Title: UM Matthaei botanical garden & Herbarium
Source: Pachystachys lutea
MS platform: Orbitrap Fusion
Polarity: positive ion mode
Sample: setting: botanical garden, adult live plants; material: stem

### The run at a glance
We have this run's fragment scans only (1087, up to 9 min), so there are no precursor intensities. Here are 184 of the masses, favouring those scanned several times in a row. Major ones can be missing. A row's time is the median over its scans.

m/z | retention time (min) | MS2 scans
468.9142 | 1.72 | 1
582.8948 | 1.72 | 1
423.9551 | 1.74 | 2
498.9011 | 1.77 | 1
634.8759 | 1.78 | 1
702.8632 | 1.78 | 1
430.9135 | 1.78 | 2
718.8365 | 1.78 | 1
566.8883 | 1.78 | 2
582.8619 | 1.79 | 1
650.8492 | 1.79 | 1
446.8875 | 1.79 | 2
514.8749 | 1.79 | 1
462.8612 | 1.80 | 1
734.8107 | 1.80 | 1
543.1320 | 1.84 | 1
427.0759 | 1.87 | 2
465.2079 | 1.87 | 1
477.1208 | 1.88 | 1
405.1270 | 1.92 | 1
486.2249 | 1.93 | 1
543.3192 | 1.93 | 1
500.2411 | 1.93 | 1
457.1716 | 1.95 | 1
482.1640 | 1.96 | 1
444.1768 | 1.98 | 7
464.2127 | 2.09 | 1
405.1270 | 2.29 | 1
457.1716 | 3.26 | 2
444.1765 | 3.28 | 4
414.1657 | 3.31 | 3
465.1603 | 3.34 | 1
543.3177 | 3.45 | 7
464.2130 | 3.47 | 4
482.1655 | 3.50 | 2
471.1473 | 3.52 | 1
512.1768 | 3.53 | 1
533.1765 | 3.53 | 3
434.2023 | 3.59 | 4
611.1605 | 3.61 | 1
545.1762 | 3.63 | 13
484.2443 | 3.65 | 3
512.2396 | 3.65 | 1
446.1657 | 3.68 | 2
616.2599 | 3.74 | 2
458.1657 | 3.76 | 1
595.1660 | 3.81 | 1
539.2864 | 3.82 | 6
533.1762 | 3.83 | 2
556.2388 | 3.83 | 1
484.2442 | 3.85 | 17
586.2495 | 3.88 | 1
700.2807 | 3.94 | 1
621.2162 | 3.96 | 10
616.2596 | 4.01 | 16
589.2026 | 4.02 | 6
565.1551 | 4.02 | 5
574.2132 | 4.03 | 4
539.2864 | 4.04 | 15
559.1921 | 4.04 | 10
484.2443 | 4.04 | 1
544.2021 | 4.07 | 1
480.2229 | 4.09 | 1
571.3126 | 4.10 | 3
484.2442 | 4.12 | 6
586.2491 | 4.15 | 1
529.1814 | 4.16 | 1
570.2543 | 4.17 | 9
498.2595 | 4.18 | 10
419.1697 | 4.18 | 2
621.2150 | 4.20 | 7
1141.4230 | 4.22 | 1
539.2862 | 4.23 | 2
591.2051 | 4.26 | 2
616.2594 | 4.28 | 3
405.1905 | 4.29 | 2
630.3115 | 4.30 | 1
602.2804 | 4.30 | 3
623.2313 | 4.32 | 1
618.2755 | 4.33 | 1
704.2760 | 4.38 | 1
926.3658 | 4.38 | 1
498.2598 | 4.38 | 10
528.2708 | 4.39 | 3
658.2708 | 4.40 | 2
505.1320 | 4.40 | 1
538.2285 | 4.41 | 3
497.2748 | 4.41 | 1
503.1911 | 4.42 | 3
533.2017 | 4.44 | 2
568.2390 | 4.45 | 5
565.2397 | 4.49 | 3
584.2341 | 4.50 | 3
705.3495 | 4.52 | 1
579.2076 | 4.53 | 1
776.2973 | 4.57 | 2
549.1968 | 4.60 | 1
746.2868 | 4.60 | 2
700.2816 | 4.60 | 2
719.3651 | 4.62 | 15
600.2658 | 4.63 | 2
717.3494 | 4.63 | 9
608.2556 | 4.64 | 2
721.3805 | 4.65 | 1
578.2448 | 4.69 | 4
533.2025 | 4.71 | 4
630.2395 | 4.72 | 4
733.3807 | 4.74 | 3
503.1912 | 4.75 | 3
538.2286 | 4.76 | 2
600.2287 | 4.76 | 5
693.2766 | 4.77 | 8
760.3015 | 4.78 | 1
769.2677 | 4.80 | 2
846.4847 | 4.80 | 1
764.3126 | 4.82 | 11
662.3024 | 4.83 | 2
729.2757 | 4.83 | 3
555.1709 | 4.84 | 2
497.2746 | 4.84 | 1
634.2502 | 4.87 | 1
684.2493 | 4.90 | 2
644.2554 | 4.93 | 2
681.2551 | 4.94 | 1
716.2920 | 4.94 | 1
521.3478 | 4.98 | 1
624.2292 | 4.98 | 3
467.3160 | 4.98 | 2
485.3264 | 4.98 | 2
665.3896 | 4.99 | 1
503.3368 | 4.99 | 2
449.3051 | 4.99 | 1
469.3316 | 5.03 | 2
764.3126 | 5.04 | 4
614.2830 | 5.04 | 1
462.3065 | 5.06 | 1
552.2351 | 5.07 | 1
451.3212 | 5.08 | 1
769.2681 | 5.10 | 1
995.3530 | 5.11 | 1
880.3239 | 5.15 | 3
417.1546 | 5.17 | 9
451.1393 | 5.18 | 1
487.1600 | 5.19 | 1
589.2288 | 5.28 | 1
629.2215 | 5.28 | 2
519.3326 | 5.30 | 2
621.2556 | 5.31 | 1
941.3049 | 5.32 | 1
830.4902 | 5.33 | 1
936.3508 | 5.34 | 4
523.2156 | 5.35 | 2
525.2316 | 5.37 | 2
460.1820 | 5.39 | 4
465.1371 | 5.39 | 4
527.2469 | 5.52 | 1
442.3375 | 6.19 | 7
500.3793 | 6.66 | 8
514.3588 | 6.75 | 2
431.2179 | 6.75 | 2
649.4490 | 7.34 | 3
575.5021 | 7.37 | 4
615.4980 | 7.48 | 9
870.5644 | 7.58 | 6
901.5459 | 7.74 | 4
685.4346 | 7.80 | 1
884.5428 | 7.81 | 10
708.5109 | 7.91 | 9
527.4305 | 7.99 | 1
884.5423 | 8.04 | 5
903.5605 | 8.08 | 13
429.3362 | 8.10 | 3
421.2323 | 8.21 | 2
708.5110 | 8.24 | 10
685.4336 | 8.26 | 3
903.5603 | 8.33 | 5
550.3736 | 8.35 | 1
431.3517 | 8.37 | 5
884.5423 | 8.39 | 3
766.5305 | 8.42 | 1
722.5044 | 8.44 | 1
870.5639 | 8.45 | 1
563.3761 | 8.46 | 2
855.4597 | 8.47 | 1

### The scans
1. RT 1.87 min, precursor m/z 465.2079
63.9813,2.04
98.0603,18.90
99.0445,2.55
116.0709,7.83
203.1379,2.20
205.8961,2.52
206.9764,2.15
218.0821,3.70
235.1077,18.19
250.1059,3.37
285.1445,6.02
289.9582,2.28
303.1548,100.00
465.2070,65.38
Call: Tentatively COC1=C(NC(CCC(N)=O)COC2OC(CO)C(O)C(O)C2O)CC(O)(CO)CC1=O or a related isomer (C19H32N2O11, [M+H]+).
Assigned peaks: 98.0603 C5H8NO+ | 116.0709 C5H10NO2+ | 235.1077 C12H15N2O3+ | 285.1445 C13H21N2O5+ | 303.1548 C13H23N2O6+ | 465.2070 C19H33N2O11+ (precursor)
Chance of each structure for C19H32N2O11 [M+H]+: COC1=C(NC(CCC(N)=O)COC2OC(CO)C(O)C(O)C2O)CC(O)(CO)CC1=O, p=38% | COC1=C(NC(CCC(N)=O)COC2C(CO)OC(O)C(O)C2O)CC(O)(CO)CC1=O, p=18% | COC1=C(NC(CO)CCC(N)=O)CC(CO)(OC2C(CO)OC(O)C(O)C2O)CC1=O, p=3% | none of these, p=41%

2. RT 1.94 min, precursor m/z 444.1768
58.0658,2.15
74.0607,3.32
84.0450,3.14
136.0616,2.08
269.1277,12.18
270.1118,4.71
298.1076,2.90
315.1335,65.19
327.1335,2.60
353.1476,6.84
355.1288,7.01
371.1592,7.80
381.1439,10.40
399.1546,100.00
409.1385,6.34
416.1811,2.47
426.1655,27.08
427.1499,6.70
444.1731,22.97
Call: Tentatively CC(O)C1NC(=O)C(N)Cc2ccc(O)c(c2)Oc2ccc(cc2)CC(C(=O)O)NC1=O or a related isomer (C22H25N3O7, [M+H]+).
Assigned peaks: 269.1277 C16H17N2O2+ | 270.1118 C16H16NO3+ | 315.1335 C17H19N2O4+ | 355.1288 C19H19N2O5+ | 371.1592 C20H23N2O5+ | 381.1439 C21H21N2O5+ | 399.1546 C21H23N2O6+ | 409.1385 C22H21N2O6+ | 426.1655 C22H24N3O6+ | 427.1499 C22H23N2O7+ | 444.1731 C22H26N3O7+ (precursor)
Chance of each structure for C22H25N3O7 [M+H]+: CC(O)C1NC(=O)C(N)Cc2ccc(O)c(c2)Oc2ccc(cc2)CC(C(=O)O)NC1=O, p=26% | CC(O)C1NC(=O)C(N)Cc2ccc(O)c(c2)Oc2cccc(c2)CC(C(=O)O)NC1=O (in silico), p=6% | none of these, p=68%

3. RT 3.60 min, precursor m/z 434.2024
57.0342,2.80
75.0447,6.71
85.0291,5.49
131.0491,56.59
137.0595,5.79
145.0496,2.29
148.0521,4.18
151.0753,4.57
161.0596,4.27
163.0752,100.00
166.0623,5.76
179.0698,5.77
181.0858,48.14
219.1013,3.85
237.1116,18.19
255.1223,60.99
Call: Tentatively COc1cc(C=CCO)ccc1OC(CO)COC1OC(CO)C(O)C(O)C1O or a related isomer (C19H28O10, [M+NH4]+).
Assigned peaks: 75.0447 C3H7O2+ | 85.0291 C4H5O2+ | 131.0491 C9H7O+ | 137.0595 C8H9O2+ | 151.0753 C9H11O2+ | 161.0596 C10H9O2+ | 163.0752 C10H11O2+ | 179.0698 C10H11O3+ | 181.0858 C10H13O3+ | 237.1116 C13H17O4+ | 255.1223 C13H19O5+
Chance of each structure for C19H28O10 [M+NH4]+: COc1cc(C=CCO)ccc1OC(CO)COC1OC(CO)C(O)C(O)C1O, p=28% | COc1cc(C=CCOC(CO)COC2OC(CO)C(O)C(O)C2O)ccc1O, p=13% | none of these, p=59%

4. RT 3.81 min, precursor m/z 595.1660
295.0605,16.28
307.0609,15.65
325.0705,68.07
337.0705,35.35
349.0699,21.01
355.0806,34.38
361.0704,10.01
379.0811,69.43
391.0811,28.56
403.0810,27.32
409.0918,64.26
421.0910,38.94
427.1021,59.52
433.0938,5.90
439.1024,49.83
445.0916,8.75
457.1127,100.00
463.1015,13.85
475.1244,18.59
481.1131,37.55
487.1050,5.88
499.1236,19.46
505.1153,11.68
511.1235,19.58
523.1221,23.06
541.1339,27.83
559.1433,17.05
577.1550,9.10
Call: [M+H]+, C27H30O15, O=c1cc(-c2ccc(O)cc2)oc2c(C3OC(CO)C(O)C(O)C3O)c(O)c(C3OC(CO)C(O)C(O)C3O)c(O)c12, Vicenin 2 [level 2].
Assigned peaks: 295.0605 C17H11O5+ | 307.0609 C18H11O5+ | 325.0705 C18H13O6+ | 337.0705 C19H13O6+ | 355.0806 C19H15O7+ | 427.1021 C22H19O9+ | 433.0938 C24H17O8+ | 445.0916 C25H17O8+ | 457.1127 C23H21O10+ | 463.1015 C25H19O9+ | 481.1131 C25H21O10+ | 499.1236 C25H23O11+ | 505.1153 C27H21O10+ | 511.1235 C26H23O11+ | 523.1221 C27H23O11+ | 541.1339 C27H25O12+ | 559.1433 C27H27O13+

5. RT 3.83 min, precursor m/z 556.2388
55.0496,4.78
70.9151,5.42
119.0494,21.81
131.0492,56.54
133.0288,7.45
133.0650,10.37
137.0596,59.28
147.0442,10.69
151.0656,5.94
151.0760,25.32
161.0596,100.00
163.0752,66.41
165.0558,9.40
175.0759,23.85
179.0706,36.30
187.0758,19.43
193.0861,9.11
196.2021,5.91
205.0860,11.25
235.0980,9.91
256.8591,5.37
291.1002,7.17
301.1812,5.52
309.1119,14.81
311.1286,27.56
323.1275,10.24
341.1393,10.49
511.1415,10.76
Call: Tentatively COc1cc(C(OC2OC(CO)C(O)C(O)C2O)C(CO)Oc2ccc(C=CCO)cc2OC)ccc1O or a related isomer (C26H34O12, [M+NH4]+).
Assigned peaks: 119.0494 C8H7O+ | 131.0492 C9H7O+ | 133.0288 C8H5O2+ | 133.0650 C9H9O+ | 137.0596 C8H9O2+ | 147.0442 C9H7O2+ | 151.0760 C9H11O2+ | 161.0596 C10H9O2+ | 163.0752 C10H11O2+ | 165.0558 C9H9O3+ | 175.0759 C11H11O2+ | 179.0706 C10H11O3+ | 187.0758 C12H11O2+ | 193.0861 C11H13O3+ | 205.0860 C12H13O3+ | 301.1812 C19H25O3+

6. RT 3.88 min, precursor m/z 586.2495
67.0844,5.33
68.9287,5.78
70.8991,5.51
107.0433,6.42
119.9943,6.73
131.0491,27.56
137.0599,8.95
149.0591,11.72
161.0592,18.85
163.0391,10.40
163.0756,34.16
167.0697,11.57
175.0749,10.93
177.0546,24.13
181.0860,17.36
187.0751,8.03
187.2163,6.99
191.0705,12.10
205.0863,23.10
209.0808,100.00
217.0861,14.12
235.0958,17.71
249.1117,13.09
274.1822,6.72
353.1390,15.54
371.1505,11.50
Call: Tentatively Citrusin B, COc1cc(C(O)C(CO)Oc2c(OC)cc(C=CCO)cc2OC)ccc1OC1OC(CO)C(O)C(O)C1O or a related isomer (C27H36O13, [M+NH4]+).
Assigned peaks: 131.0491 C9H7O+ | 137.0599 C8H9O2+ | 149.0591 C9H9O2+ | 161.0592 C10H9O2+ | 163.0391 C9H7O3+ | 163.0756 C10H11O2+ | 167.0697 C9H11O3+ | 175.0749 C11H11O2+ | 177.0546 C10H9O3+ | 181.0860 C10H13O3+ | 187.0751 C12H11O2+ | 191.0705 C11H11O3+ | 205.0863 C12H13O3+ | 209.0808 C11H13O4+ | 217.0861 C13H13O3+ | 235.0958 C13H15O4+ | 249.1117 C14H17O4+
Chance of each structure for C27H36O13 [M+NH4]+: Citrusin B, COc1cc(C(O)C(CO)Oc2c(OC)cc(C=CCO)cc2OC)ccc1OC1OC(CO)C(O)C(O)C1O, p=23% | COc1cc(C=CCO)ccc1OC(CO)C(OC1OC(CO)C(O)C(O)C1O)c1cc(OC)c(O)c(OC)c1, p=16% | Guaiacylglycerol beta-sinapyl ether 7-O-glucoside, COc1cc(C(OC2OC(CO)C(O)C(O)C2O)C(CO)Oc2c(OC)cc(C=CCO)cc2OC)ccc1O, p=11% | COc1cc(C(O)C(COC2OC(CO)C(O)C(O)C2O)Oc2c(OC)cc(C=CCO)cc2OC)ccc1O, p=4% | none of these, p=46%

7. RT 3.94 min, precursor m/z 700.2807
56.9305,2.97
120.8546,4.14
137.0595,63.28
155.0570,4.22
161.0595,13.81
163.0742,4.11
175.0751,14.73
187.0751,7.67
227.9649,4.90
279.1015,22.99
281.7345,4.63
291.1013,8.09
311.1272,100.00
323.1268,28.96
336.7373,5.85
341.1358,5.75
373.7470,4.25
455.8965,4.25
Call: Tentatively COc1cc(C2Oc3c(OC)cc(C=CCOC4OC(CO)C(O)C(O)C4O)cc3C2CO)ccc1OC1OC(CO)C(O)C(O)C1O or a related isomer (C32H42O16, [M+NH4]+).
Assigned peaks: 137.0595 C8H9O2+ | 161.0595 C10H9O2+ | 175.0751 C11H11O2+ | 187.0751 C12H11O2+ | 279.1015 C18H15O3+ | 291.1013 C19H15O3+ | 311.1272 C19H19O4+ | 323.1268 C20H19O4+

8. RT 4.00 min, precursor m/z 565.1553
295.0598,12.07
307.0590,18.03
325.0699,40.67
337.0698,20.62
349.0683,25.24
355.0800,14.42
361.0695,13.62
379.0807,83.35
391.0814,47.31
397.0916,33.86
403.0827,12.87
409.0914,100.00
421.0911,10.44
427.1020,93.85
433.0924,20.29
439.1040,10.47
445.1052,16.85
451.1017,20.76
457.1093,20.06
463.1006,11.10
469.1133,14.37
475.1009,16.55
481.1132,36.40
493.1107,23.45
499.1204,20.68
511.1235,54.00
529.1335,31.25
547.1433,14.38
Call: Putatively Isoschaftoside (C26H28O14, [M+H]+): O=c1cc(-c2ccc(O)cc2)oc2c(C3OC(CO)C(O)C(O)C3O)c(O)c(C3OCC(O)C(O)C3O)c(O)c12 The spectrum does not separate it from Schaftoside (O=c1cc(-c2ccc(O)cc2)oc2c(C3OCC(O)C(O)C3O)c(O)c(C3OC(CO)C(O)C(O)C3O)c(O)c12).
Assigned peaks: 295.0598 C17H11O5+ | 307.0590 C18H11O5+ | 325.0699 C18H13O6+ | 337.0698 C19H13O6+ | 355.0800 C19H15O7+ | 397.0916 C21H17O8+ | 403.0827 C23H15O7+ | 421.0911 C23H17O8+ | 427.1020 C22H19O9+ | 433.0924 C24H17O8+ | 439.1040 C23H19O9+ | 451.1017 C24H19O9+ | 463.1006 C25H19O9+ | 469.1133 C24H21O10+ | 475.1009 C26H19O9+ | 481.1132 C25H21O10+ | 511.1235 C26H23O11+ | 529.1335 C26H25O12+

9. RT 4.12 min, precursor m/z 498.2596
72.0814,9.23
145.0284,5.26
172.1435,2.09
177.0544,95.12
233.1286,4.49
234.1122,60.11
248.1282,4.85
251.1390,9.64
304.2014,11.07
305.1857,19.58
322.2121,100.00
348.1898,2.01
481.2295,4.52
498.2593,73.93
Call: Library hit: Di-feruloyl-spermidine; C27H35N3O6; [M+H]+; COc1cc(C=CC(=O)NCCCCNCCCNC(=O)C=Cc2ccc(O)c(OC)c2)ccc1O.
Assigned peaks: 145.0284 C9H5O2+ | 177.0544 C10H9O3+ feruloyl acylium | 234.1122 C13H16NO3+ (piece *CCCNC(=O)C=Cc1ccc(O)c(OC)c1) | 305.1857 C17H25N2O3+ | 322.2121 C17H28N3O3+ | 498.2593 C27H36N3O6+ (precursor)

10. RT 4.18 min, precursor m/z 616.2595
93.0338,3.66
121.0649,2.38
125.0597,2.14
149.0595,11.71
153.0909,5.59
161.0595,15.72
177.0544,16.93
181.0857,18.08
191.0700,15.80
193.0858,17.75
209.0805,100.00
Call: Tentatively COc1cc(C=CCO)cc(OC)c1OC(CO)C(O)c1cc(OC)c(OC2OC(CO)C(O)C(O)C2O)c(OC)c1 or a related isomer (C28H38O14, [M+NH4]+).
Assigned peaks: 149.0595 C9H9O2+ | 153.0909 C9H13O2+ | 161.0595 C10H9O2+ | 177.0544 C10H9O3+ | 181.0857 C10H13O3+ | 191.0700 C11H11O3+ | 193.0858 C11H13O3+ | 209.0805 C11H13O4+
Chance of each structure for C28H38O14 [M+NH4]+: COc1cc(C=CCO)cc(OC)c1OC(CO)C(O)c1cc(OC)c(OC2OC(CO)C(O)C(O)C2O)c(OC)c1, p=11% | COc1cc(C(O)C(COC2OC(CO)C(O)C(O)C2O)Oc2c(OC)cc(C=CCO)cc2OC)cc(OC)c1O, p=9% | COc1cc(C(O)C(CO)Oc2c(OC)cc(C=CCOC3OC(CO)C(O)C(O)C3O)cc2OC)cc(OC)c1O, p=4% | COc1cc(C(O)C(COC2C(O)OC(CO)C(O)C2O)Oc2c(OC)cc(C=CCO)cc2OC)cc(OC)c1O, p=3% | none of these, p=73%

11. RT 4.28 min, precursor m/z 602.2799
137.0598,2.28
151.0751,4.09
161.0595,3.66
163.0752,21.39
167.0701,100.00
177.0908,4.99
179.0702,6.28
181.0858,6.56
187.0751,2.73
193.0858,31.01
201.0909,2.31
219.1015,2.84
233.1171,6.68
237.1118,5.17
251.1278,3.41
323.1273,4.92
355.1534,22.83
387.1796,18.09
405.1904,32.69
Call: Tentatively COc1cc(CC(CO)C(COC2OC(CO)C(O)C(O)C2O)Cc2cc(OC)c(O)c(OC)c2)cc(OC)c1O or a related isomer (C28H40O13, [M+NH4]+).
Assigned peaks: 151.0751 C9H11O2+ | 163.0752 C10H11O2+ | 167.0701 C9H11O3+ | 177.0908 C11H13O2+ | 179.0702 C10H11O3+ | 181.0858 C10H13O3+ | 193.0858 C11H13O3+ | 233.1171 C14H17O3+ | 237.1118 C13H17O4+ | 323.1273 C20H19O4+ | 405.1904 C22H29O7+
Chance of each structure for C28H40O13 [M+NH4]+: COc1cc(CC(CO)C(COC2OC(CO)C(O)C(O)C2O)Cc2cc(OC)c(O)c(OC)c2)cc(OC)c1O, p=23% | COCC(Cc1cc(OC)c(O)c(OC)c1)C(COC1OC(CO)C(O)C(O)C1O)Cc1cc(O)c(O)c(OC)c1, p=4% | COc1cc(CC(CO)C(CO)Cc2cc(OC)c(OC3OC(CO)C(O)C(O)C3O)c(OC)c2)cc(OC)c1O, p=3% | none of these, p=70%

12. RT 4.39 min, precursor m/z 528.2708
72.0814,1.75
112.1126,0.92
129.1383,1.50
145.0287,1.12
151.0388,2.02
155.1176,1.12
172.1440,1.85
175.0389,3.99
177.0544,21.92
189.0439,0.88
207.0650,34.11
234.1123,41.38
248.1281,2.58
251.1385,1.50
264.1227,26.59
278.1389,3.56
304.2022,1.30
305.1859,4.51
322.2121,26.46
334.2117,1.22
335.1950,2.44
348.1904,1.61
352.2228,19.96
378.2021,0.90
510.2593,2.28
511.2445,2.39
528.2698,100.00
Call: Tentatively COc1cc(C=CC(=O)N(CCCCN)CCCNC(=O)C=Cc2cc(OC)c(O)c(OC)c2)ccc1O or a related isomer (C28H37N3O7, [M+H]+).
Assigned peaks: 72.0814 C4H10N+ | 151.0388 C8H7O3+ | 172.1440 C8H18N3O+ | 175.0389 C10H7O3+ | 177.0544 C10H9O3+ | 207.0650 C11H11O4+ | 234.1123 C13H16NO3+ | 248.1281 C14H18NO3+ | 264.1227 C14H18NO4+ | 278.1389 C15H20NO4+ | 305.1859 C17H25N2O3+ | 322.2121 C17H28N3O3+ | 352.2228 C18H30N3O4+ | 510.2593 C28H36N3O6+ | 511.2445 C28H35N2O7+ | 528.2698 C28H38N3O7+ (precursor)
Chance of each structure for C28H37N3O7 [M+H]+: COc1cc(C=CC(=O)N(CCCCN)CCCNC(=O)C=Cc2cc(OC)c(O)c(OC)c2)ccc1O, p=24% | COc1cc(C=CC(=O)NCCCCNCCCNC(=O)C=Cc2cc(OC)c(O)c(OC)c2)ccc1O, p=14% | COc1cc(C=CC(=O)NCCCCN(CCCN)C(=O)C=Cc2cc(OC)c(O)c(OC)c2)ccc1O, p=9% | COc1cc(C=CC(=O)NCCCNCCCCNC(=O)C=Cc2cc(OC)c(O)c(OC)c2)ccc1O, p=6% | COc1cc(C=CC(=O)NCCCN(CCCCN)C(=O)C=Cc2cc(OC)c(O)c(OC)c2)ccc1O, p=6% | none of these, p=41%

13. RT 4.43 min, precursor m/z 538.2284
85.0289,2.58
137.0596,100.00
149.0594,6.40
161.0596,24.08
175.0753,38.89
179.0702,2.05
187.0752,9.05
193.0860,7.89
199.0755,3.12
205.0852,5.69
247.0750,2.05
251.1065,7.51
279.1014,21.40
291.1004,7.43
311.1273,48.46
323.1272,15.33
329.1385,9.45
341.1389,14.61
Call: Neutral formula C26H32O11 ([M+NH4]+); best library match Dehydrodiconiferyl alcohol 4-O-beta-D-glucopyranoside, SMILES COc1cc(C2Oc3c(OC)cc(C=CCO)cc3C2CO)ccc1OC1OC(CO)C(O)C(O)C1O. Regioisomers cannot be ruled out by MS2.
Assigned peaks: 85.0289 C4H5O2+ | 137.0596 C8H9O2+ | 149.0594 C9H9O2+ | 161.0596 C10H9O2+ | 175.0753 C11H11O2+ | 187.0752 C12H11O2+ | 193.0860 C11H13O3+ | 199.0755 C13H11O2+ | 205.0852 C12H13O3+ | 247.0750 C17H11O2+ | 251.1065 C17H15O2+ | 279.1014 C18H15O3+ | 291.1004 C19H15O3+ | 311.1273 C19H19O4+ | 329.1385 C19H21O5+ | 341.1389 C20H21O5+

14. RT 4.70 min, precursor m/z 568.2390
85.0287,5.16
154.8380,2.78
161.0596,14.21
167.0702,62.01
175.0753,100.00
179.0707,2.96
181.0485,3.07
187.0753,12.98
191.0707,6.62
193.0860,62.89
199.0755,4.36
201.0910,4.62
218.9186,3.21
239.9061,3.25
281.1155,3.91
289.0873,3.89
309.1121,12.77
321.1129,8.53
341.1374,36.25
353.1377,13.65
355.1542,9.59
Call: Tentatively COc1cc(C2Oc3c(OC)cc(C=CCO)cc3C2COC2OC(CO)C(O)C(O)C2O)cc(OC)c1O or a related isomer (C27H34O12, [M+NH4]+).
Assigned peaks: 85.0287 C4H5O2+ | 161.0596 C10H9O2+ | 167.0702 C9H11O3+ | 175.0753 C11H11O2+ | 187.0753 C12H11O2+ | 191.0707 C11H11O3+ | 193.0860 C11H13O3+ | 199.0755 C13H11O2+ | 201.0910 C13H13O2+ | 309.1121 C19H17O4+ | 341.1374 C20H21O5+ | 355.1542 C21H23O5+

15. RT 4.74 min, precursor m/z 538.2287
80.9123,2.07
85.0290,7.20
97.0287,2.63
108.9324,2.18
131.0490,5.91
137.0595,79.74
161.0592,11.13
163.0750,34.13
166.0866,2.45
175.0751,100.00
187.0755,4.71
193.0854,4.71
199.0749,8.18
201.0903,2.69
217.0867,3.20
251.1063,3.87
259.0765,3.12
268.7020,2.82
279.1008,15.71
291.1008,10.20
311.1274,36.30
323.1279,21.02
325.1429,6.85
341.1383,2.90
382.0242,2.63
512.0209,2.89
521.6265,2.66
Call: Tentatively COc1cc(C2Oc3c(OC)cc(C=CCO)cc3C2COC2OC(CO)C(O)C(O)C2O)ccc1O or a related isomer (C26H32O11, [M+NH4]+).
Assigned peaks: 85.0290 C4H5O2+ | 131.0490 C9H7O+ | 137.0595 C8H9O2+ | 161.0592 C10H9O2+ | 163.0750 C10H11O2+ | 175.0751 C11H11O2+ | 187.0755 C12H11O2+ | 193.0854 C11H13O3+ | 199.0749 C13H11O2+ | 279.1008 C18H15O3+ | 291.1008 C19H15O3+ | 311.1274 C19H19O4+ | 325.1429 C20H21O4+

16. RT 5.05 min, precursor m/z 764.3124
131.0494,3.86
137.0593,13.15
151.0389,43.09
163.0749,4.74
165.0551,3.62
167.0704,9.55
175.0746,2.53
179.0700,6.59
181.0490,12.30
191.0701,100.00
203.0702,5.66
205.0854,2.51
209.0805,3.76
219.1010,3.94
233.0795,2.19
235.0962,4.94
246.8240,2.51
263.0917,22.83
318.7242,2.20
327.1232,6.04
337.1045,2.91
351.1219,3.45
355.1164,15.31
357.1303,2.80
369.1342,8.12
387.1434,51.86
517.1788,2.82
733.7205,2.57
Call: Tentatively COc1cc(C2OC(c3cc(OC)c(OC(CO)C(O)c4ccc(OC5OC(CO)C(O)C(O)C5O)c(OC)c4)c(OC)c3)C3COCC23)ccc1O or a related isomer (C37H46O16, [M+NH4]+). Likely class: Lignan glycosides.
Assigned peaks: 137.0593 C8H9O2+ | 151.0389 C8H7O3+ | 163.0749 C10H11O2+ | 167.0704 C9H11O3+ | 179.0700 C10H11O3+ | 181.0490 C9H9O4+ | 191.0701 C11H11O3+ | 203.0702 C12H11O3+ | 235.0962 C13H15O4+ | 263.0917 C14H15O5+ | 327.1232 C19H19O5+ | 355.1164 C20H19O6+ | 369.1342 C21H21O6+ | 387.1434 C21H23O7+

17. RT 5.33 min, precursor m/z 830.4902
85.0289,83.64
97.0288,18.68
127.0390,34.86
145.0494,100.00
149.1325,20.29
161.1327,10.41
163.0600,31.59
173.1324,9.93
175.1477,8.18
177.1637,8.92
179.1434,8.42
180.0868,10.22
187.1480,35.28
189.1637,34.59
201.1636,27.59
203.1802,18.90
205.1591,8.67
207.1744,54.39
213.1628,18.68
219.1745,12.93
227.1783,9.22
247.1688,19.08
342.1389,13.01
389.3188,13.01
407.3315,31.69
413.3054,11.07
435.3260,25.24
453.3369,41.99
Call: Tentatively CC1(C)CCC2(C(=O)OC3OC(CO)C(O)C(O)C3OC3OC(CO)C(O)C(O)C3O)CCC3(C)C(=CCC4C5(C)CC(O)C(O)C(C)(C)C5CCC43C)C2C1O or a related isomer (C42H68O15, [M+NH4]+). Likely class: Prenol lipids.
Assigned peaks: 85.0289 C4H5O2+ | 97.0288 C5H5O2+ | 127.0390 C6H7O3+ | 145.0494 C6H9O4+ | 149.1325 C11H17+ | 161.1327 C12H17+ | 163.0600 C6H11O5+ | 173.1324 C13H17+ | 175.1477 C13H19+ | 177.1637 C13H21+ | 179.1434 C12H19O+ | 180.0868 C6H14NO5+ | 187.1480 C14H19+ | 189.1637 C14H21+ | 201.1636 C15H21+ | 203.1802 C15H23+ | 205.1591 C14H21O+ | 207.1744 C14H23O+ | 219.1745 C15H23O+ | 247.1688 C16H23O2+ | 342.1389 C12H24NO10+ | 389.3188 C29H41+ | 407.3315 C29H43O+ | 413.3054 C27H41O3+ | 435.3260 C30H43O2+ | 453.3369 C30H45O3+
Chance of each structure for C42H68O15 [M+NH4]+: CC1(C)CCC2(C(=O)OC3OC(CO)C(O)C(O)C3OC3OC(CO)C(O)C(O)C3O)CCC3(C)C(=CCC4C5(C)CC(O)C(O)C(C)(C)C5CCC43C)C2C1O, p=33% | CC1(C)CCC2(C(=O)OC3OC(COC4OC(CO)C(O)C(O)C4O)C(O)C(O)C3O)CCC3(C)C(=CCC4C5(C)CC(O)C(O)C(C)(C)C5CCC43C)C2C1O, p=3% | none of these, p=64%

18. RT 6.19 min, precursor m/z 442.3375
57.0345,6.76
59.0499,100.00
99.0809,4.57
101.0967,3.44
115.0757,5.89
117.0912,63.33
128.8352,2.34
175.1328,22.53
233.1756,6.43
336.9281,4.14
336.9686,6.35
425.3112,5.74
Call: [M+NH4]+ of C21H44O8, probably PPG (7), CC(O)COC(C)COC(C)COC(C)COC(C)COC(C)COC(C)CO. Likely class: Organooxygen compounds.
Assigned peaks: 57.0345 C3H5O+ | 59.0499 C3H7O+ | 99.0809 C6H11O+ | 115.0757 C6H11O2+ | 117.0912 C6H13O2+ | 175.1328 C9H19O3+ | 233.1756 C12H25O4+ | 425.3112 C21H45O8+
Chance of each structure for C21H44O8 [M+NH4]+: PPG (7), CC(O)COC(C)COC(C)COC(C)COC(C)COC(C)COC(C)CO, p=86% | CC(O)COCC(C)OCC(C)OCC(C)OCC(C)OCC(C)OCC(C)O, p=3% | none of these, p=11%

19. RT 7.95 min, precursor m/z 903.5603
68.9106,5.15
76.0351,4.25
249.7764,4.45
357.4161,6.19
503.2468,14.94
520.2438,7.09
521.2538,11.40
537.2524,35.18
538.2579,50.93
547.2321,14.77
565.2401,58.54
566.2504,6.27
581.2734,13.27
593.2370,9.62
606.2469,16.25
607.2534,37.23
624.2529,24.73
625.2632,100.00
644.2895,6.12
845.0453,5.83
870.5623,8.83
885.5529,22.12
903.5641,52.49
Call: Tentatively C=Cc1c(C)c2cc3nc(c4c5nc(cc6[nH]c(cc1[nH]2)c(C)c6CC)C(C)=C5C(=O)OC4(O)C(=O)OC)C(CCC(=O)OCC=C(C)CCCC(C)CCCC(C)CCCC(C)C)C3C or a related isomer (C55H74N4O7, [M+H]+).
Assigned peaks: 520.2438 C29H34N3O6+ | 537.2524 C32H33N4O4+ | 581.2734 C34H37N4O5+ | 593.2370 C34H33N4O6+ | 606.2469 C37H36NO7+ | 607.2534 C35H35N4O6+ | 625.2632 C35H37N4O7+ | 885.5529 C55H73N4O6+ | 903.5641 C55H75N4O7+ (precursor)

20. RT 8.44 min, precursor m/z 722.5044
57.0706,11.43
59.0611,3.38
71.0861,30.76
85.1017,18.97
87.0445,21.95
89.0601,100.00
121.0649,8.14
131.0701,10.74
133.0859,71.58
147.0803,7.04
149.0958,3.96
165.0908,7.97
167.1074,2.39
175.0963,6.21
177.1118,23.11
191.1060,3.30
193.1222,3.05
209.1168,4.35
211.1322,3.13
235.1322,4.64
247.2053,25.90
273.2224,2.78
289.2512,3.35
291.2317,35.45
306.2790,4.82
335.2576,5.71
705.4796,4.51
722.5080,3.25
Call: Tentatively CCCCCCCCCc1ccc(OCCOCCOCCOCCOCCOCCOCCOCCOCCOCCOCCO)cc1 or a related isomer (C37H68O12, [M+NH4]+).
Assigned peaks: 57.0706 C4H9+ | 71.0861 C5H11+ | 85.1017 C6H13+ | 87.0445 C4H7O2+ | 89.0601 C4H9O2+ | 121.0649 C8H9O+ | 131.0701 C6H11O3+ | 133.0859 C6H13O3+ | 147.0803 C10H11O+ | 165.0908 C10H13O2+ | 175.0963 C8H15O4+ | 177.1118 C8H17O4+ | 209.1168 C12H17O3+ | 235.1322 C14H19O3+ | 247.2053 C17H27O+ | 291.2317 C19H31O2+ | 306.2790 C20H36NO+ | 335.2576 C21H35O3+ | 705.4796 C37H69O12+ | 722.5080 C37H72NO12+ (precursor)
Chance of each structure for C37H68O12 [M+NH4]+: CCCCCCCCCc1ccc(OCCOCCOCCOCCOCCOCCOCCOCCOCCOCCOCCO)cc1, p=37% | CCCCCCC(C)(C)c1ccc(OCCOCCOCCOCCOCCOCCOCCOCCOCCOCCOCCO)cc1, p=11% | CCC(C)CCC(CC)c1ccc(OCCOCCOCCOCCOCCOCCOCCOCCOCCOCCOCCO)cc1, p=6% | none of these, p=46%

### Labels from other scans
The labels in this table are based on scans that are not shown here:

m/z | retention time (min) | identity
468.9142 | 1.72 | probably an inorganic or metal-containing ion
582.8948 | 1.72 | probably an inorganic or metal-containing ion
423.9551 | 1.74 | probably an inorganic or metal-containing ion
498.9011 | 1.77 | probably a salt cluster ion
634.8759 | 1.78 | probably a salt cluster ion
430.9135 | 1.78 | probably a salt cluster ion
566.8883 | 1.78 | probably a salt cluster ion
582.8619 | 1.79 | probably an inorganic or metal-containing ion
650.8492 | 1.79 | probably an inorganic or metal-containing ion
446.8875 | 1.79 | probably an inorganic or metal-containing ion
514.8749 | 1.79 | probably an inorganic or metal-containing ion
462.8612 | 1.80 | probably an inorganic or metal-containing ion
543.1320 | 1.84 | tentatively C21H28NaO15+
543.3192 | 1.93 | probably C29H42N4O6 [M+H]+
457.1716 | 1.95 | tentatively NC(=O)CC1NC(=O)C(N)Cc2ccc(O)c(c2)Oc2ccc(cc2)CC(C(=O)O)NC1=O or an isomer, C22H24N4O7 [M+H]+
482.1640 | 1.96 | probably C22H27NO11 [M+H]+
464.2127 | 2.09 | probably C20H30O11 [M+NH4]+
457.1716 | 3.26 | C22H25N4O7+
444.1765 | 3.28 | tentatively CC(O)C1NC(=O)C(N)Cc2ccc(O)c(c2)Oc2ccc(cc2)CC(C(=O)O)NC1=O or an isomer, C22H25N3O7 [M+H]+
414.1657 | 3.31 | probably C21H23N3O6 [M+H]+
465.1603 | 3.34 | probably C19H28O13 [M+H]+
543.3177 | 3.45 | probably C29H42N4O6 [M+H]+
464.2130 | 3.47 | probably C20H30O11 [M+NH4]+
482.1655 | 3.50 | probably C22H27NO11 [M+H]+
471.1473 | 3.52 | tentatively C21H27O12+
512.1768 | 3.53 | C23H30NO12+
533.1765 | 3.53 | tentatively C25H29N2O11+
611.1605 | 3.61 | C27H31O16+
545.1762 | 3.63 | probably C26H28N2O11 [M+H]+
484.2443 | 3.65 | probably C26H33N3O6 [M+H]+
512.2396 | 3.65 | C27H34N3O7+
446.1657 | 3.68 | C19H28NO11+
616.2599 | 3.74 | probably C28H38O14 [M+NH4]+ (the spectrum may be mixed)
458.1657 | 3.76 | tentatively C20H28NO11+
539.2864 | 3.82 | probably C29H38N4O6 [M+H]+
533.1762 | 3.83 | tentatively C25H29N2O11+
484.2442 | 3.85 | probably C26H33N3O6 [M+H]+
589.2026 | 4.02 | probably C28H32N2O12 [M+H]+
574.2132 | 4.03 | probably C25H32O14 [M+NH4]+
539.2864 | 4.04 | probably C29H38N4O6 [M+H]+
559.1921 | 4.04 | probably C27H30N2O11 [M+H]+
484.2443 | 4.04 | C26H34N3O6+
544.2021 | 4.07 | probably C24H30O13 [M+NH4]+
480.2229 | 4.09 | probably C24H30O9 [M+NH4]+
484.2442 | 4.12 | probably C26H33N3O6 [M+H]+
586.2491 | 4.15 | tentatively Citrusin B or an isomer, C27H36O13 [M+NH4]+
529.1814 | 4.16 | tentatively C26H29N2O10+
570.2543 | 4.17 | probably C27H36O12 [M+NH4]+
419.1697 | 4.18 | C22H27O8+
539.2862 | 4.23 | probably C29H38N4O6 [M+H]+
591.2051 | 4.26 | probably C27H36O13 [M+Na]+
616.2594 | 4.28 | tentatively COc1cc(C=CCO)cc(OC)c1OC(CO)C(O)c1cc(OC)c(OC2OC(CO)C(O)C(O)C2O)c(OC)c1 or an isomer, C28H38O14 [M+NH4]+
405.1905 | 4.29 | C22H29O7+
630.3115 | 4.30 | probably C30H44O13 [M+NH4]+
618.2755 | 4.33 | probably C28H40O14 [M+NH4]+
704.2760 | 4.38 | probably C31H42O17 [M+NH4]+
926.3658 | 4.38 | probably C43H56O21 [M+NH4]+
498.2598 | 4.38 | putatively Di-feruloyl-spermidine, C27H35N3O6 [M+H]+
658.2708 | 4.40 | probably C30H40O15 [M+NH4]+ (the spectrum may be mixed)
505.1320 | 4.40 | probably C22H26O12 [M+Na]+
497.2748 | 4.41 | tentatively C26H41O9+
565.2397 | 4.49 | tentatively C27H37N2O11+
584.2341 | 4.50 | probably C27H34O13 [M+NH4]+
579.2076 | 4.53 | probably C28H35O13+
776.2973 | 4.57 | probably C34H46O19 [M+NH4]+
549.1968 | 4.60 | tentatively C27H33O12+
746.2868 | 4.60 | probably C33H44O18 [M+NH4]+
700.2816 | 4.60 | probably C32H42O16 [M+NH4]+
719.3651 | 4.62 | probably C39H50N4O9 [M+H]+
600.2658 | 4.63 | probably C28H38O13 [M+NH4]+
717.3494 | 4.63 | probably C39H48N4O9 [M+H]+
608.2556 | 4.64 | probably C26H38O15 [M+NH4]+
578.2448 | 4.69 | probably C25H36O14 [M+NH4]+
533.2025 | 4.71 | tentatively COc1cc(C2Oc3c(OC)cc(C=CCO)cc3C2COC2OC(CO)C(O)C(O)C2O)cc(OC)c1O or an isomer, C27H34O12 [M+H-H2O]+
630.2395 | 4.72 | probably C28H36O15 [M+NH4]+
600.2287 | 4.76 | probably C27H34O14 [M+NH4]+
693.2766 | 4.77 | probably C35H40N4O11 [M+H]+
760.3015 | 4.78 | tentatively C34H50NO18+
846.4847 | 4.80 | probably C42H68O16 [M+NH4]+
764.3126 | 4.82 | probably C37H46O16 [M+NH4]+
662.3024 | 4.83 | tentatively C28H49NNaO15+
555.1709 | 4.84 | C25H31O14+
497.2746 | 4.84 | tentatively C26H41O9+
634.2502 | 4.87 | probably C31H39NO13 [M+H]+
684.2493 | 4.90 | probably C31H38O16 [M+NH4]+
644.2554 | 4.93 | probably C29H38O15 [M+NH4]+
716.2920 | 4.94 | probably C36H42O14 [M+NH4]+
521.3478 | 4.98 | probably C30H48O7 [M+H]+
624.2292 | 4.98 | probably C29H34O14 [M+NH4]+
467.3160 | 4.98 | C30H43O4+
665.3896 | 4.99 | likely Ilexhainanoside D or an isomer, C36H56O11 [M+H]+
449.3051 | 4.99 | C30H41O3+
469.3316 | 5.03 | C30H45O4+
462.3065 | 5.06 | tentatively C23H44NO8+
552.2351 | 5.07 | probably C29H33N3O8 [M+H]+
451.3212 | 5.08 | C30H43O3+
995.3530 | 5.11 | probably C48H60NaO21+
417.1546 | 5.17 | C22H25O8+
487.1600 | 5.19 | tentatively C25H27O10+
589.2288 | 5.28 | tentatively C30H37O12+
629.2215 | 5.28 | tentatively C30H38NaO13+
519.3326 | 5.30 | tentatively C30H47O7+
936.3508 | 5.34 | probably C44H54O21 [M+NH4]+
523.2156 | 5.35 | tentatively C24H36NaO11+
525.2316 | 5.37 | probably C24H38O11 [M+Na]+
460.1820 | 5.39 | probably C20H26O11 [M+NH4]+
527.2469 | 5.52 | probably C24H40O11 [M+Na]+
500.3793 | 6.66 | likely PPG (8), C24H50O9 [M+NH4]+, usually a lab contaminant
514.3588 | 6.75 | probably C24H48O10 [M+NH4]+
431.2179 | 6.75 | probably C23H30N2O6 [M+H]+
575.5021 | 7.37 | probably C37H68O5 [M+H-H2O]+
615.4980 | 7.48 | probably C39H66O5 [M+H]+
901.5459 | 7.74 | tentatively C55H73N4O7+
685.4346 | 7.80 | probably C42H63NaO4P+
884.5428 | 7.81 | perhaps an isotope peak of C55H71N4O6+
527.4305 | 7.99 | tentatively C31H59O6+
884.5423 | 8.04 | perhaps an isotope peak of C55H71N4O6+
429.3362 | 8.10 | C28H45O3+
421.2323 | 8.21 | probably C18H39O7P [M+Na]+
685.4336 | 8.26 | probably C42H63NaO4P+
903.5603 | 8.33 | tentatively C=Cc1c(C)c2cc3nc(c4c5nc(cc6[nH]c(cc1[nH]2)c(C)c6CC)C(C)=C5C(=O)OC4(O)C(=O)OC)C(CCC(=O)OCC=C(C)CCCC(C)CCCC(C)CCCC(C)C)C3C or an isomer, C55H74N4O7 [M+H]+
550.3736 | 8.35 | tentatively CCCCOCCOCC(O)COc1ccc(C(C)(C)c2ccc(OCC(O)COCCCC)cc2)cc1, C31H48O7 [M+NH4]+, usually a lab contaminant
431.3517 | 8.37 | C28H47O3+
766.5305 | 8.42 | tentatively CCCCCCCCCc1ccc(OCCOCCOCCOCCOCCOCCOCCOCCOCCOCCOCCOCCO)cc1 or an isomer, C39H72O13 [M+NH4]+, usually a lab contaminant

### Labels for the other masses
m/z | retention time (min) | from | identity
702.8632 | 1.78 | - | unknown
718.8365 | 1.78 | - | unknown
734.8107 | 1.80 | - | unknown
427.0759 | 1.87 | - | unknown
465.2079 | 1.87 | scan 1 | tentatively COC1=C(NC(CCC(N)=O)COC2OC(CO)C(O)C(O)C2O)CC(O)(CO)CC1=O or an isomer, C19H32N2O11 [M+H]+
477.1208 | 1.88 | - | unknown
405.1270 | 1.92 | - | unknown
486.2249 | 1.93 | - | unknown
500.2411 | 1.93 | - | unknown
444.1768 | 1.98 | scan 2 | tentatively CC(O)C1NC(=O)C(N)Cc2ccc(O)c(c2)Oc2ccc(cc2)CC(C(=O)O)NC1=O or an isomer, C22H25N3O7 [M+H]+
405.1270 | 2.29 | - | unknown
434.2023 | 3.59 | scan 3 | tentatively COc1cc(C=CCO)ccc1OC(CO)COC1OC(CO)C(O)C(O)C1O or an isomer, C19H28O10 [M+NH4]+
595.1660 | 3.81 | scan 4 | putatively Vicenin 2, C27H30O15 [M+H]+
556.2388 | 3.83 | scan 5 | tentatively COc1cc(C(OC2OC(CO)C(O)C(O)C2O)C(CO)Oc2ccc(C=CCO)cc2OC)ccc1O or an isomer, C26H34O12 [M+NH4]+
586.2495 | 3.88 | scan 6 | tentatively Citrusin B or an isomer, C27H36O13 [M+NH4]+
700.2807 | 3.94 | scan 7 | tentatively COc1cc(C2Oc3c(OC)cc(C=CCOC4OC(CO)C(O)C(O)C4O)cc3C2CO)ccc1OC1OC(CO)C(O)C(O)C1O or an isomer, C32H42O16 [M+NH4]+
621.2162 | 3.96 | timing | probably [M+Na]+ of the molecule that gives 616.2596 (C28H38O14)
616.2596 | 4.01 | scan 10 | tentatively COc1cc(C=CCO)cc(OC)c1OC(CO)C(O)c1cc(OC)c(OC2OC(CO)C(O)C(O)C2O)c(OC)c1 or an isomer, C28H38O14 [M+NH4]+
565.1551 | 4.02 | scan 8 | putatively Isoschaftoside or an isomer, C26H28O14 [M+H]+
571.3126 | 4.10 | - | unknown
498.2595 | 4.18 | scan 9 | putatively Di-feruloyl-spermidine, C27H35N3O6 [M+H]+
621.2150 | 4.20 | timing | probably [M+Na]+ of the molecule that gives 616.2594 (C28H38O14)
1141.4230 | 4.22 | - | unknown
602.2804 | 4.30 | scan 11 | tentatively COc1cc(CC(CO)C(COC2OC(CO)C(O)C(O)C2O)Cc2cc(OC)c(O)c(OC)c2)cc(OC)c1O or an isomer, C28H40O13 [M+NH4]+
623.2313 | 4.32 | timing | probably [M+Na]+ of the molecule that gives 618.2755 (C28H40O14)
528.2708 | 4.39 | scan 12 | tentatively COc1cc(C=CC(=O)N(CCCCN)CCCNC(=O)C=Cc2cc(OC)c(O)c(OC)c2)ccc1O or an isomer, C28H37N3O7 [M+H]+
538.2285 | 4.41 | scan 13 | putatively Dehydrodiconiferyl alcohol 4-O-beta-D-glucopyranoside or an isomer, C26H32O11 [M+NH4]+
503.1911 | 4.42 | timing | probably [M+H-H2O]+ of the molecule that gives 538.2285 (C26H32O11)
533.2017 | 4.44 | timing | probably [M+H-H2O]+ of the molecule that gives 568.2390 (C27H34O12)
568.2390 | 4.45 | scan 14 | tentatively COc1cc(C2Oc3c(OC)cc(C=CCO)cc3C2COC2OC(CO)C(O)C(O)C2O)cc(OC)c1O or an isomer, C27H34O12 [M+NH4]+
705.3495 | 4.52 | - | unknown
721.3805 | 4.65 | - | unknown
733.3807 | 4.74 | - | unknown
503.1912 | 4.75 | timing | probably [M+H-H2O]+ of the molecule that gives 538.2286 (C26H32O11)
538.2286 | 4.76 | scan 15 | tentatively COc1cc(C2Oc3c(OC)cc(C=CCO)cc3C2COC2OC(CO)C(O)C(O)C2O)ccc1O or an isomer, C26H32O11 [M+NH4]+
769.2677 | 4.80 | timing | probably [M+Na]+ of the molecule that gives 764.3126 (C37H46O16)
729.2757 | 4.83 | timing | probably [M+H-H2O]+ of the molecule that gives 764.3126 (C37H46O16)
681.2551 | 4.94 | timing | probably [M+H-H2O]+ of the molecule that gives 716.2920 (C36H42O14)
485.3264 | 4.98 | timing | probably [M+H-2H2O]+ of the molecule that gives 521.3478 (C30H48O7)
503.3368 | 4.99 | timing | probably [M+H-H2O]+ of the molecule that gives 521.3478 (C30H48O7)
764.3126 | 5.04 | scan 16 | tentatively COc1cc(C2OC(c3cc(OC)c(OC(CO)C(O)c4ccc(OC5OC(CO)C(O)C(O)C5O)c(OC)c4)c(OC)c3)C3COCC23)ccc1O or an isomer, C37H46O16 [M+NH4]+
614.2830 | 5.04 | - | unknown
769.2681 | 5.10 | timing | probably [M+Na]+ of the molecule that gives 764.3126 (C37H46O16)
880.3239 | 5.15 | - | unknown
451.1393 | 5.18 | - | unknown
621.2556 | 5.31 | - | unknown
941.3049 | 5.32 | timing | probably [M+Na]+ of the molecule that gives 936.3508 (C44H54O21)
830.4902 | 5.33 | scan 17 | tentatively CC1(C)CCC2(C(=O)OC3OC(CO)C(O)C(O)C3OC3OC(CO)C(O)C(O)C3O)CCC3(C)C(=CCC4C5(C)CC(O)C(O)C(C)(C)C5CCC43C)C2C1O or an isomer, C42H68O15 [M+NH4]+
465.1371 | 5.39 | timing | probably [M+Na]+ of the molecule that gives 460.1820 (C20H26O11)
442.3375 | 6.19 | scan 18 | likely PPG (7), C21H44O8 [M+NH4]+, usually a lab contaminant
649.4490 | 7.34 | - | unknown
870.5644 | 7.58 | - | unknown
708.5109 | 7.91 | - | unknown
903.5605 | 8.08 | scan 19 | tentatively C=Cc1c(C)c2cc3nc(c4c5nc(cc6[nH]c(cc1[nH]2)c(C)c6CC)C(C)=C5C(=O)OC4(O)C(=O)OC)C(CCC(=O)OCC=C(C)CCCC(C)CCCC(C)CCCC(C)C)C3C or an isomer, C55H74N4O7 [M+H]+
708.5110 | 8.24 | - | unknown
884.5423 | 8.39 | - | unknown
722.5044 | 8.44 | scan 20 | tentatively CCCCCCCCCc1ccc(OCCOCCOCCOCCOCCOCCOCCOCCOCCOCCOCCO)cc1 or an isomer, C37H68O12 [M+NH4]+, usually a lab contaminant
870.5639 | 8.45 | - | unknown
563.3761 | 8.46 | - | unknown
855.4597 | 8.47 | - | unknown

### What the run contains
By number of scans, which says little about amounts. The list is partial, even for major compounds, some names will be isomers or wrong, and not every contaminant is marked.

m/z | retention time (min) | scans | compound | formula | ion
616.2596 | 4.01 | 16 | tentatively COc1cc(C=CCO)cc(OC)c1OC(CO)C(O)c1cc(OC)c(OC2OC(CO)C(O)C(O)C2O)c(OC)c1 or an isomer | C28H38O14 | [M+NH4]+
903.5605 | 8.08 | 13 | tentatively C=Cc1c(C)c2cc3nc(c4c5nc(cc6[nH]c(cc1[nH]2)c(C)c6CC)C(C)=C5C(=O)OC4(O)C(=O)OC)C(CCC(=O)OCC=C(C)CCCC(C)CCCC(C)CCCC(C)C)C3C or an isomer | C55H74N4O7 | [M+H]+
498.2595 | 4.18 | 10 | putatively Di-feruloyl-spermidine | C27H35N3O6 | [M+H]+
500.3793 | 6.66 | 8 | likely PPG (8), usually a lab contaminant | C24H50O9 | [M+NH4]+
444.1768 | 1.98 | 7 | tentatively CC(O)C1NC(=O)C(N)Cc2ccc(O)c(c2)Oc2ccc(cc2)CC(C(=O)O)NC1=O or an isomer | C22H25N3O7 | [M+H]+
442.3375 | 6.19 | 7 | likely PPG (7), usually a lab contaminant | C21H44O8 | [M+NH4]+
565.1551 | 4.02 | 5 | putatively Isoschaftoside or an isomer | C26H28O14 | [M+H]+
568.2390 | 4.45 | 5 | tentatively COc1cc(C2Oc3c(OC)cc(C=CCO)cc3C2COC2OC(CO)C(O)C(O)C2O)cc(OC)c1O or an isomer | C27H34O12 | [M+NH4]+
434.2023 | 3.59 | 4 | tentatively COc1cc(C=CCO)ccc1OC(CO)COC1OC(CO)C(O)C(O)C1O or an isomer | C19H28O10 | [M+NH4]+
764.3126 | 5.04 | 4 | tentatively COc1cc(C2OC(c3cc(OC)c(OC(CO)C(O)c4ccc(OC5OC(CO)C(O)C(O)C5O)c(OC)c4)c(OC)c3)C3COCC23)ccc1O or an isomer | C37H46O16 | [M+NH4]+
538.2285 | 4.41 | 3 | putatively Dehydrodiconiferyl alcohol 4-O-beta-D-glucopyranoside or an isomer | C26H32O11 | [M+NH4]+
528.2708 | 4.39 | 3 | tentatively COc1cc(C=CC(=O)N(CCCCN)CCCNC(=O)C=Cc2cc(OC)c(O)c(OC)c2)ccc1O or an isomer | C28H37N3O7 | [M+H]+
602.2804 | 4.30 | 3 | tentatively COc1cc(CC(CO)C(COC2OC(CO)C(O)C(O)C2O)Cc2cc(OC)c(O)c(OC)c2)cc(OC)c1O or an isomer | C28H40O13 | [M+NH4]+
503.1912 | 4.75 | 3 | tentatively COc1cc(C2Oc3c(OC)cc(C=CCO)cc3C2COC2OC(CO)C(O)C(O)C2O)ccc1O or an isomer | C26H32O11 | probably [M+H-H2O]+
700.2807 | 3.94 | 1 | tentatively COc1cc(C2Oc3c(OC)cc(C=CCOC4OC(CO)C(O)C(O)C4O)cc3C2CO)ccc1OC1OC(CO)C(O)C(O)C1O or an isomer | C32H42O16 | [M+NH4]+
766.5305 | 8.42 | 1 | tentatively CCCCCCCCCc1ccc(OCCOCCOCCOCCOCCOCCOCCOCCOCCOCCOCCOCCO)cc1 or an isomer, usually a lab contaminant | C39H72O13 | [M+NH4]+
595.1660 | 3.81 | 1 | putatively Vicenin 2 | C27H30O15 | [M+H]+
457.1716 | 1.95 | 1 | tentatively NC(=O)CC1NC(=O)C(N)Cc2ccc(O)c(c2)Oc2ccc(cc2)CC(C(=O)O)NC1=O or an isomer | C22H24N4O7 | [M+H]+
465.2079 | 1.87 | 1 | tentatively COC1=C(NC(CCC(N)=O)COC2OC(CO)C(O)C(O)C2O)CC(O)(CO)CC1=O or an isomer | C19H32N2O11 | [M+H]+
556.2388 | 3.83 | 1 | tentatively COc1cc(C(OC2OC(CO)C(O)C(O)C2O)C(CO)Oc2ccc(C=CCO)cc2OC)ccc1O or an isomer | C26H34O12 | [M+NH4]+
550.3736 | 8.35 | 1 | tentatively CCCCOCCOCC(O)COc1ccc(C(C)(C)c2ccc(OCC(O)COCCCC)cc2)cc1, usually a lab contaminant | C31H48O7 | [M+NH4]+
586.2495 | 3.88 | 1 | tentatively Citrusin B or an isomer | C27H36O13 | [M+NH4]+
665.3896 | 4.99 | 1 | likely Ilexhainanoside D or an isomer | C36H56O11 | [M+H]+
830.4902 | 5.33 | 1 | tentatively CC1(C)CCC2(C(=O)OC3OC(CO)C(O)C(O)C3OC3OC(CO)C(O)C(O)C3O)CCC3(C)C(=CCC4C5(C)CC(O)C(O)C(C)(C)C5CCC43C)C2C1O or an isomer | C42H68O15 | [M+NH4]+
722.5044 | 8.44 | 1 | tentatively CCCCCCCCCc1ccc(OCCOCCOCCOCCOCCOCCOCCOCCOCCOCCOCCO)cc1 or an isomer, usually a lab contaminant | C37H68O12 | [M+NH4]+